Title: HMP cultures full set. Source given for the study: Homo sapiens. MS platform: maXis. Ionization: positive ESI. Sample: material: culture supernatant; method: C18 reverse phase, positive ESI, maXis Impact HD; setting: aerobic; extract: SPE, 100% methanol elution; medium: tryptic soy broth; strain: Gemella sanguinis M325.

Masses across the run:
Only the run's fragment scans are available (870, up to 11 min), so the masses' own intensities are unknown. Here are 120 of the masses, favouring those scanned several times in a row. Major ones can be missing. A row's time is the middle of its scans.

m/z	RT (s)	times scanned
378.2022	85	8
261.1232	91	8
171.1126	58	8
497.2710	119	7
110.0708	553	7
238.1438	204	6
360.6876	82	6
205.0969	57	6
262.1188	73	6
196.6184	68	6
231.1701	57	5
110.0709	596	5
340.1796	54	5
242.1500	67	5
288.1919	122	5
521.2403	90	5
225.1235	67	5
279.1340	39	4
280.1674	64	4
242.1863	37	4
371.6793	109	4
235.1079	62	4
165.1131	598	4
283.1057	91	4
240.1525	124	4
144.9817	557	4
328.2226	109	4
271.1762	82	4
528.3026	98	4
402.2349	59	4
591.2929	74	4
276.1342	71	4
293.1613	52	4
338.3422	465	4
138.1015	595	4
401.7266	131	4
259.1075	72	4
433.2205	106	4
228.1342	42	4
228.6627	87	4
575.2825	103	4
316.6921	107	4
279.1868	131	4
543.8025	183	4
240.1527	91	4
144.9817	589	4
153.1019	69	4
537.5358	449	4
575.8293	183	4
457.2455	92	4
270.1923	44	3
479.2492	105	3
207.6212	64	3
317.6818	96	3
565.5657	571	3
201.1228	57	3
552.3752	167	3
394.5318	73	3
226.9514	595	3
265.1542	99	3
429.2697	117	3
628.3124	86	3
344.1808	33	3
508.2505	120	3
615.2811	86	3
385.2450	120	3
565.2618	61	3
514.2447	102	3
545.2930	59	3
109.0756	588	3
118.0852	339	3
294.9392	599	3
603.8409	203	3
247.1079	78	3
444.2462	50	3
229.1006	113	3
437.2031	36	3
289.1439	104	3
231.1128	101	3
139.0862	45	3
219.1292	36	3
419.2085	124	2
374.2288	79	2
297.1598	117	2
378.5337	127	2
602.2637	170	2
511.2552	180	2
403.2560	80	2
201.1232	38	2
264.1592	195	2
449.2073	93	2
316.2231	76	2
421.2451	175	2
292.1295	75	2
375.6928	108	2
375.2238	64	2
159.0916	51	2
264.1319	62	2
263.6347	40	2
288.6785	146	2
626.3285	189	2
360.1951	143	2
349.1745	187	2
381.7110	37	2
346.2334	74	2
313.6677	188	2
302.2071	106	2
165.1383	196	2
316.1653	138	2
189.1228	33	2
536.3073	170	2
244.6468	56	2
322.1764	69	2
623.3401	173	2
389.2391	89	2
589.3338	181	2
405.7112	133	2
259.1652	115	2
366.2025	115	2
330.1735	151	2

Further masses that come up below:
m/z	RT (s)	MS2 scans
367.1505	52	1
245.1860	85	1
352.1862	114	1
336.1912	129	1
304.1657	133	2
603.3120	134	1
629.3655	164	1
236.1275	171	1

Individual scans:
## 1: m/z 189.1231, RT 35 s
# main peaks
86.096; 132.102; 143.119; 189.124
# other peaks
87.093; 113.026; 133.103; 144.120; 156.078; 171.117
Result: Assigned ions: 132.102 C6H14NO2+, 86.096 C5H12N+. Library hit: Gly-Leu; C8H16N2O3; [M+H]+; CC(C)CC(NC(=O)CN)C(=O)O. Regioisomers cannot be ruled out by MS2. (Carboxylic acids and derivatives)

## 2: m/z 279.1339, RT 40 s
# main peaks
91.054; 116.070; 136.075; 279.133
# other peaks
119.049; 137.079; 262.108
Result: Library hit: tyrosyl-proline; C14H18N2O4; [M+H]+; NC(Cc1ccc(O)cc1)C(=O)N1CCCC1C(=O)O. Compound class: Carboxylic acids and derivatives.

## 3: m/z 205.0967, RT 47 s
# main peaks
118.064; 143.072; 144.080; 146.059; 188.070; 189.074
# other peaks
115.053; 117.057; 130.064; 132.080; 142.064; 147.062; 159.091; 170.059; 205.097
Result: Tryptophan, C11H12N2O2, [M+H]+, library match (level 2). SMILES NC(Cc1c[nH]c2ccccc12)C(=O)O. Compound class: Organoheterocyclic compounds / Indoles and derivatives.

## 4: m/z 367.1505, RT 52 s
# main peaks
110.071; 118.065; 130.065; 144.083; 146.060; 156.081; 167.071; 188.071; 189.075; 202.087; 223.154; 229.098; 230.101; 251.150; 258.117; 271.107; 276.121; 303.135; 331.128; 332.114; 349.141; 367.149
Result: Neutral losses: H2O to 349.141, H2O + NH3 to 332.114, 2 H2O to 331.128, CH2O2 + H2O to 303.135. Likely 1-beta-D-Glucopyranosyl-L-tryptophan, NC(Cc1cn(C2OC(CO)C(O)C(O)C2O)c2ccccc12)C(=O)O or a close isomer (C17H22N2O7, [M+H]+).

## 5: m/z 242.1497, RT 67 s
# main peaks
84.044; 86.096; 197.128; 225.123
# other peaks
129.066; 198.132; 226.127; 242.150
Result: Neutral losses: NH3 to 225.123, CH3NO to 197.128. Peaks explained: 225.123 C11H17N2O3+, 197.128 C10H17N2O2+, 86.096 C5H12N+. [M+H]+ of C11H19N3O3; a weak lead is CC(C)CC1NC(=O)C(CCC(N)=O)NC1=O or something close to it. Class: Carboxylic acids and derivatives.

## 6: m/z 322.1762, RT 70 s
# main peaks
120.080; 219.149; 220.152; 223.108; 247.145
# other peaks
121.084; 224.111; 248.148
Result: Neutral losses: C2H5NO2 to 247.145. Likely Val-Phe-Gly, CC(C)C(N)C(=O)NC(Cc1ccccc1)C(=O)NCC(=O)O or a close isomer (C16H23N3O4, [M+H]+). Class: Polypeptides.

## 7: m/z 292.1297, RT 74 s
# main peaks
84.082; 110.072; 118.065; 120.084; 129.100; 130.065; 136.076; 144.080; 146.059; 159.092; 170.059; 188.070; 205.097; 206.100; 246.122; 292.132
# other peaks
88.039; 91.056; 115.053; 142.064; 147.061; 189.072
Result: Neutral losses: CH2O2 to 246.122. Peaks explained: 205.097 C11H13N2O2+, 188.070 C11H10NO2+. Likely NC(CO)C(=O)NC(Cc1c[nH]c2ccccc12)C(=O)O or a close isomer (C14H17N3O4, [M+H]+). Class: Carboxylic acids and derivatives.

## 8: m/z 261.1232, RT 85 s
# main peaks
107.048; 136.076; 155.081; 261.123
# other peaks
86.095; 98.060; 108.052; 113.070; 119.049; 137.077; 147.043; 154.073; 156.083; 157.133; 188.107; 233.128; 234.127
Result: Formula C14H16N2O3, ion [M+H]+. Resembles cyclo(tyrosyl-prolyl) (O=C1C(Cc2ccc(O)cc2)N=C(O)C2CCCN12) but not peak for peak; possibly an isomer. Compound class: Carboxylic acids and derivatives.

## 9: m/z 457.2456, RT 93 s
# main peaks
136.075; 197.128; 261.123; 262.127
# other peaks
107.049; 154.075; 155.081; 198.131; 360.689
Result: Peaks explained: 261.123 C14H17N2O3+, 197.128 C10H17N2O2+, 155.081 C7H11N2O2+, 136.075 C8H10NO+, 107.049 C7H7O+. [M+H]+ of C24H32N4O5; a weak lead is Mabetailiamide, CC(C)C1NC(=O)C2CCCN2C(=O)C(Cc2ccc(O)cc2)NC(=O)C2CCCN2C1=O or something close to it. Class: Carboxylic acids and derivatives.

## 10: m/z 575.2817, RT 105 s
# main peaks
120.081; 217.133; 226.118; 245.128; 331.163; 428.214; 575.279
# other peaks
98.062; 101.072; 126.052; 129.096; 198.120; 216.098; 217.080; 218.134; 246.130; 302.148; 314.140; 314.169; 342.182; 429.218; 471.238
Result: Likely NC(=O)CCC(NC(=O)C1CCCN1C(=O)C1CCCN1C(=O)C(N)Cc1ccccc1)C(=O)NC(CO)C(=O)O or a close isomer (C27H38N6O8, [M+H]+). Class: Polypeptides.

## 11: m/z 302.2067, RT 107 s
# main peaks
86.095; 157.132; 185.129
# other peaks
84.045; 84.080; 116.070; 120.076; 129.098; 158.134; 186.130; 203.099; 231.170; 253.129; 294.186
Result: Fragment formulas: 231.170 C11H23N2O3+, 185.129 C9H17N2O2+, 157.132 C8H17N2O+, 116.070 C5H10NO2+, 86.095 C5H12N+, 84.080 C5H10N+. [M+H]+ of C14H27N3O4; a weak lead is Ala-Ile-Val, CCC(C)C(NC(=O)C(C)N)C(=O)NC(C(=O)O)C(C)C or something close to it.

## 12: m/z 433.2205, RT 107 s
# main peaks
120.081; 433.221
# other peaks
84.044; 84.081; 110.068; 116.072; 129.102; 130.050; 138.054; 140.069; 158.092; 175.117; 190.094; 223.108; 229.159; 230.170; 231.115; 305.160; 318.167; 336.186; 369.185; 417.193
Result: [M+H]+ of C20H28N6O5; a weak lead is PyroGlu-Phe-Arg, NC(N)=NCCCC(NC(=O)C(Cc1ccccc1)NC(=O)C1CCC(=O)N1)C(=O)O or something close to it. This scan alone may not settle the call.

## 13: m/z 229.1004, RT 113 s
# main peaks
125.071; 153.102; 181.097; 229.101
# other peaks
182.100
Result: Neutral losses: CH4S to 181.097. [M+H]+ of C10H16N2O2S; a weak lead is cyclo(methionylpropyl), CSCCC1NC(=O)C2CCCN2C1=O or something close to it.

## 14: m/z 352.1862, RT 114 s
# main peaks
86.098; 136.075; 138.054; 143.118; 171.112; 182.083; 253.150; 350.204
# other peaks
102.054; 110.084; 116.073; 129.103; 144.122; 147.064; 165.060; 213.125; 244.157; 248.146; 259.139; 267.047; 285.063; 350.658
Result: [M+H]+ of C17H25N3O5; a weak lead is Gly-Leu-Tyr, CC(C)CC(NC(=O)CN)C(=O)NC(Cc1ccc(O)cc1)C(=O)O or something close to it.
Possible structures for C17H25N3O5 [M+H]+ (probability): Gly-Leu-Tyr, CC(C)CC(NC(=O)CN)C(=O)NC(Cc1ccc(O)cc1)C(=O)O 0.29; Gly-Ile-Tyr, CCC(C)C(NC(=O)CN)C(=O)NC(Cc1ccc(O)cc1)C(=O)O 0.16; other 0.55

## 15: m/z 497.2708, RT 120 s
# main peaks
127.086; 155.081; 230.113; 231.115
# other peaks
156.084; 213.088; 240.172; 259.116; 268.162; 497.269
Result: [M+H]+ of C22H36N6O7; a weak lead is CCC(C)C(NC(=O)C1CCCN1C(=O)CN)C(=O)N1CCCC1C(=O)NC(CC(N)=O)C(=O)O or something close to it. Class: Polypeptides.

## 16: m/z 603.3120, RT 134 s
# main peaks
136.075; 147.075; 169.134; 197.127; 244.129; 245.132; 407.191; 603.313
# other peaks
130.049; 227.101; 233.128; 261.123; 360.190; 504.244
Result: Likely CC(C)C(N)C(=O)N1CCCC1C(=O)NC(Cc1ccc(O)cc1)C(=O)N1CCCC1C(=O)NC(CCC(N)=O)C(=O)O or a close isomer (C29H42N6O8, [M+H]+). Class: Polypeptides.

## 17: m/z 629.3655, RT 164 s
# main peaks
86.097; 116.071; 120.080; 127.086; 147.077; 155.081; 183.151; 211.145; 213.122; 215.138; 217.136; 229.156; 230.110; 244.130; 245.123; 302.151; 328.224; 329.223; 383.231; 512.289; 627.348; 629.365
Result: [M+H]+ of C32H48N6O7; a weak lead is CCC(C)C(NC(=O)C1CCCN1C(=O)C(Cc1ccccc1)NC(=O)C1CCCN1C(=O)CN)C(=O)NC(C(=O)O)C(C)C or something close to it. Class: Polypeptides.
Possible structures for C32H48N6O7 [M+H]+ (probability): CCC(C)C(NC(=O)C1CCCN1C(=O)C(Cc1ccccc1)NC(=O)C1CCCN1C(=O)CN)C(=O)NC(C(=O)O)C(C)C 0.28; CC(C)CC(NC(=O)C1CCCN1C(=O)C(Cc1ccccc1)NC(=O)C1CCCN1C(=O)CN)C(=O)NC(C(=O)O)C(C)C (in silico) 0.05; other 0.67

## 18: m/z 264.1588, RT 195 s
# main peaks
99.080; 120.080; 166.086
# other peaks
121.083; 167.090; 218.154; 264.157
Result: Neutral losses: CH2O2 (formic acid (or H2O + CO)) to 218.154. Phe-C6:0, C15H21NO3, [M+H]+, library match (level 2). SMILES CCCCCC(=O)NC(Cc1ccccc1)C(=O)O

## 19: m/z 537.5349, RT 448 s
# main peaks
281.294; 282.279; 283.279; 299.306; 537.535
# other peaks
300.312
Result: Fragments: 299.306 C18H39N2O+, 282.279 C18H36NO+, 281.294 C18H37N2+. [M+H]+ of C34H68N2O2; a weak lead is N-[2-(hexadecanoylamino)ethyl]hexadecanamide, CCCCCCCCCCCCCCCC(=O)NCCNC(=O)CCCCCCCCCCCCCCC or something close to it. Class: Fatty Acyls.

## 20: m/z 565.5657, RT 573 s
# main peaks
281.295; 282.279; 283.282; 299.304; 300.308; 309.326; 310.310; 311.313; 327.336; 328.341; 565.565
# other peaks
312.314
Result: Likely N-[2-(hexadecanoylamino)ethyl]octadecanamide, CCCCCCCCCCCCCCCCCC(=O)NCCNC(=O)CCCCCCCCCCCCCCC or a close isomer (C36H72N2O2, [M+H]+). Class: Fatty Acyls.

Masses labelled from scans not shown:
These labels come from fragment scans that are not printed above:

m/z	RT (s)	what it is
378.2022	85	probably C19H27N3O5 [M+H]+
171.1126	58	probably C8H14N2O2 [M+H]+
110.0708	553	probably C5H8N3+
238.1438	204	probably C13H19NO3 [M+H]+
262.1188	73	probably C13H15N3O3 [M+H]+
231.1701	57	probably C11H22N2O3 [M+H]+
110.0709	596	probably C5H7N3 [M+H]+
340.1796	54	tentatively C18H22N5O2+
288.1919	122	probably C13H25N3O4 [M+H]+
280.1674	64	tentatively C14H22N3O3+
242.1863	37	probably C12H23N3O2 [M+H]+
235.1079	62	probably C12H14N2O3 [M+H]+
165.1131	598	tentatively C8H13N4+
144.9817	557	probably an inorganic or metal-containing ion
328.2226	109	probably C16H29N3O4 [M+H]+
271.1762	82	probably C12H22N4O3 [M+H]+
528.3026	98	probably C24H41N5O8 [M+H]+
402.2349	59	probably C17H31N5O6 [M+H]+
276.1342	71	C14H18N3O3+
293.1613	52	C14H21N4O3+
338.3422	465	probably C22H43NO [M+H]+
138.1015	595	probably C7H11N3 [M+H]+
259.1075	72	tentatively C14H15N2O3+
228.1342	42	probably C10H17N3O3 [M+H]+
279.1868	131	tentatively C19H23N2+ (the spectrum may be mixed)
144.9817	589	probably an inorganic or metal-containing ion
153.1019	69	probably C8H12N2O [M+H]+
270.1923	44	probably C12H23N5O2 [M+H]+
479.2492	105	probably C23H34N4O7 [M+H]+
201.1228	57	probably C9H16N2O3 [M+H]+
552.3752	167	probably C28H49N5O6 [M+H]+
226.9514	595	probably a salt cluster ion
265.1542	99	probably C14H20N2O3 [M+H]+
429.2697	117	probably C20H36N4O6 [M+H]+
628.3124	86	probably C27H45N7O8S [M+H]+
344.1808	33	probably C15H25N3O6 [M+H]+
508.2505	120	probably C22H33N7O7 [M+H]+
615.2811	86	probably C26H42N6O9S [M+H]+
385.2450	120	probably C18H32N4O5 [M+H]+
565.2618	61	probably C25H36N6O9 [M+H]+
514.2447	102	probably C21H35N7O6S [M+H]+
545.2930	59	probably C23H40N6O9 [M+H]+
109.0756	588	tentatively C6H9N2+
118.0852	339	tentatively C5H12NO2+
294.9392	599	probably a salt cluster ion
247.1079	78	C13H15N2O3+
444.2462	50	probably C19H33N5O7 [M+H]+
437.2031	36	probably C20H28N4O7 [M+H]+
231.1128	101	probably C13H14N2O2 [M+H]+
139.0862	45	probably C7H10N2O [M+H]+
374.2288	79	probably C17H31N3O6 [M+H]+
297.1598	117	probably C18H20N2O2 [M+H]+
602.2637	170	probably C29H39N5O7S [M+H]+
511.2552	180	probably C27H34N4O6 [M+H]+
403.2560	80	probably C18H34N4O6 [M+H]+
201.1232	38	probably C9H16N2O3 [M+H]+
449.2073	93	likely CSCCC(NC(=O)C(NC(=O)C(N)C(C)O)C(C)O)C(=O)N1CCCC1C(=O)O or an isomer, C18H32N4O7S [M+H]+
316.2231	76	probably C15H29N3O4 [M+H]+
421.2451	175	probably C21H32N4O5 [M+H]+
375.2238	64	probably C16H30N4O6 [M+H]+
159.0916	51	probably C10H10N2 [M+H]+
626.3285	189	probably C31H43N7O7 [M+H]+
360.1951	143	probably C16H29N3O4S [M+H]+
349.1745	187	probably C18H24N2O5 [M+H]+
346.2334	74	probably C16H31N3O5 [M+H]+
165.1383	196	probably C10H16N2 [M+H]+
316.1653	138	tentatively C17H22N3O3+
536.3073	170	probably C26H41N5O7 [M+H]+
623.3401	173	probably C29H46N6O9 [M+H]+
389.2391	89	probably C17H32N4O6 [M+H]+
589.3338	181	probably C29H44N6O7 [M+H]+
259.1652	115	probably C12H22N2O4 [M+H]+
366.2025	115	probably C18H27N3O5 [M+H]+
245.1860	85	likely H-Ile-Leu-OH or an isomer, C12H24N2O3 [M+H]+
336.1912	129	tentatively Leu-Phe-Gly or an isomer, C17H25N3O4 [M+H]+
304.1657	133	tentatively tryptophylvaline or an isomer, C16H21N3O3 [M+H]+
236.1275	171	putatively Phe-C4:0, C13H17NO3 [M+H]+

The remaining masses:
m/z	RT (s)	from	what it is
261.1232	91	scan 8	tentatively cyclo(tyrosyl-prolyl) or an isomer, C14H16N2O3 [M+H]+
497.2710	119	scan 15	tentatively CCC(C)C(NC(=O)C1CCCN1C(=O)CN)C(=O)N1CCCC1C(=O)NC(CC(N)=O)C(=O)O or an isomer, C22H36N6O7 [M+H]+
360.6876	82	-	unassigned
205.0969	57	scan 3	putatively Tryptophan, C11H12N2O2 [M+H]+
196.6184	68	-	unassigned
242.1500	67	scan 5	tentatively CC(C)CC1NC(=O)C(CCC(N)=O)NC1=O or an isomer, C11H19N3O3 [M+H]+
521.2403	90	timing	probably [2M+H]+ of the molecule that gives 261.1232 (tentatively cyclo(tyrosyl-prolyl) or an isomer)
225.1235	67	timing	probably [M+H-NH3]+ of the molecule that gives 242.1500 (tentatively CC(C)CC1NC(=O)C(CCC(N)=O)NC1=O or an isomer)
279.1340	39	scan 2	putatively tyrosyl-proline, C14H18N2O4 [M+H]+
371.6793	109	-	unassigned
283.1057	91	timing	probably [M+Na]+ of the molecule that gives 261.1232 (tentatively cyclo(tyrosyl-prolyl) or an isomer)
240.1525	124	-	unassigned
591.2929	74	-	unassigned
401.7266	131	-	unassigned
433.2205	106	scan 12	tentatively PyroGlu-Phe-Arg or an isomer, C20H28N6O5 [M+H]+
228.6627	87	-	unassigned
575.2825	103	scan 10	likely NC(=O)CCC(NC(=O)C1CCCN1C(=O)C1CCCN1C(=O)C(N)Cc1ccccc1)C(=O)NC(CO)C(=O)O or an isomer, C27H38N6O8 [M+H]+
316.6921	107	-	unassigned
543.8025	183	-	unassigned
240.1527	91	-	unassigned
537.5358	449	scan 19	tentatively N-[2-(hexadecanoylamino)ethyl]hexadecanamide or an isomer, C34H68N2O2 [M+H]+, usually a lab contaminant
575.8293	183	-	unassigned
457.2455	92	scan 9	tentatively Mabetailiamide or an isomer, C24H32N4O5 [M+H]+
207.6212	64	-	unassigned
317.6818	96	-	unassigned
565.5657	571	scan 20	likely N-[2-(hexadecanoylamino)ethyl]octadecanamide or an isomer, C36H72N2O2 [M+H]+, usually a lab contaminant
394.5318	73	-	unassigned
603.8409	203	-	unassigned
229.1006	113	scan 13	tentatively cyclo(methionylpropyl) or an isomer, C10H16N2O2S [M+H]+
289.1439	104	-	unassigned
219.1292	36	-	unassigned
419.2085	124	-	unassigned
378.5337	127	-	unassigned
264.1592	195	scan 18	putatively Phe-C6:0, C15H21NO3 [M+H]+
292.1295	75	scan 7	likely NC(CO)C(=O)NC(Cc1c[nH]c2ccccc12)C(=O)O or an isomer, C14H17N3O4 [M+H]+
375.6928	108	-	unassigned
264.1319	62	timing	probably [M+Na]+ of the molecule that gives 242.1500 (tentatively CC(C)CC1NC(=O)C(CCC(N)=O)NC1=O or an isomer)
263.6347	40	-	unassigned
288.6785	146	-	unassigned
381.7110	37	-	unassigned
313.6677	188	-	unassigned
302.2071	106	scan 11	tentatively Ala-Ile-Val or an isomer, C14H27N3O4 [M+H]+
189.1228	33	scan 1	putatively Gly-Leu or an isomer, C8H16N2O3 [M+H]+
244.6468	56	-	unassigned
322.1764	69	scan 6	likely Val-Phe-Gly or an isomer, C16H23N3O4 [M+H]+
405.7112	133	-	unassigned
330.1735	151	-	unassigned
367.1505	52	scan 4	likely 1-beta-D-Glucopyranosyl-L-tryptophan or an isomer, C17H22N2O7 [M+H]+
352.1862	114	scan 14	tentatively Gly-Leu-Tyr or an isomer, C17H25N3O5 [M+H]+
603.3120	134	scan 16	likely CC(C)C(N)C(=O)N1CCCC1C(=O)NC(Cc1ccc(O)cc1)C(=O)N1CCCC1C(=O)NC(CCC(N)=O)C(=O)O or an isomer, C29H42N6O8 [M+H]+
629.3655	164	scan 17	tentatively CCC(C)C(NC(=O)C1CCCN1C(=O)C(Cc1ccccc1)NC(=O)C1CCCN1C(=O)CN)C(=O)NC(C(=O)O)C(C)C or an isomer, C32H48N6O7 [M+H]+

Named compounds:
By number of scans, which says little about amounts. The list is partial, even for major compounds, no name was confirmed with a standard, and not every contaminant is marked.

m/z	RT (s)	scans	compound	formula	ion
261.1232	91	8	tentatively cyclo(tyrosyl-prolyl) or an isomer	C14H16N2O3	[M+H]+
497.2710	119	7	tentatively CCC(C)C(NC(=O)C1CCCN1C(=O)CN)C(=O)N1CCCC1C(=O)NC(CC(N)=O)C(=O)O or an isomer	C22H36N6O7	[M+H]+
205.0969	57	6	putatively Tryptophan	C11H12N2O2	[M+H]+
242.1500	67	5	tentatively CC(C)CC1NC(=O)C(CCC(N)=O)NC1=O or an isomer	C11H19N3O3	[M+H]+
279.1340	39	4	putatively tyrosyl-proline	C14H18N2O4	[M+H]+
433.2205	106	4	tentatively PyroGlu-Phe-Arg or an isomer	C20H28N6O5	[M+H]+
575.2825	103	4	likely NC(=O)CCC(NC(=O)C1CCCN1C(=O)C1CCCN1C(=O)C(N)Cc1ccccc1)C(=O)NC(CO)C(=O)O or an isomer	C27H38N6O8	[M+H]+
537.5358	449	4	tentatively N-[2-(hexadecanoylamino)ethyl]hexadecanamide or an isomer, usually a lab contaminant	C34H68N2O2	[M+H]+
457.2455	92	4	tentatively Mabetailiamide or an isomer	C24H32N4O5	[M+H]+
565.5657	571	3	likely N-[2-(hexadecanoylamino)ethyl]octadecanamide or an isomer, usually a lab contaminant	C36H72N2O2	[M+H]+
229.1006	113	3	tentatively cyclo(methionylpropyl) or an isomer	C10H16N2O2S	[M+H]+
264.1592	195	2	putatively Phe-C6:0	C15H21NO3	[M+H]+
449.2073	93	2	likely CSCCC(NC(=O)C(NC(=O)C(N)C(C)O)C(C)O)C(=O)N1CCCC1C(=O)O or an isomer	C18H32N4O7S	[M+H]+
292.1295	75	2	likely NC(CO)C(=O)NC(Cc1c[nH]c2ccccc12)C(=O)O or an isomer	C14H17N3O4	[M+H]+
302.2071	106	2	tentatively Ala-Ile-Val or an isomer	C14H27N3O4	[M+H]+
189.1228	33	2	putatively Gly-Leu or an isomer	C8H16N2O3	[M+H]+
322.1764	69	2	likely Val-Phe-Gly or an isomer	C16H23N3O4	[M+H]+
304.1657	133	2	tentatively tryptophylvaline or an isomer	C16H21N3O3	[M+H]+
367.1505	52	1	likely 1-beta-D-Glucopyranosyl-L-tryptophan or an isomer	C17H22N2O7	[M+H]+
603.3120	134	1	likely CC(C)C(N)C(=O)N1CCCC1C(=O)NC(Cc1ccc(O)cc1)C(=O)N1CCCC1C(=O)NC(CCC(N)=O)C(=O)O or an isomer	C29H42N6O8	[M+H]+
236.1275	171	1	putatively Phe-C4:0	C13H17NO3	[M+H]+
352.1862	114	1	tentatively Gly-Leu-Tyr or an isomer	C17H25N3O5	[M+H]+
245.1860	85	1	likely H-Ile-Leu-OH or an isomer	C12H24N2O3	[M+H]+
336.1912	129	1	tentatively Leu-Phe-Gly or an isomer	C17H25N3O4	[M+H]+
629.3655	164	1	tentatively CCC(C)C(NC(=O)C1CCCN1C(=O)C(Cc1ccccc1)NC(=O)C1CCCN1C(=O)CN)C(=O)NC(C(=O)O)C(C)C or an isomer	C32H48N6O7	[M+H]+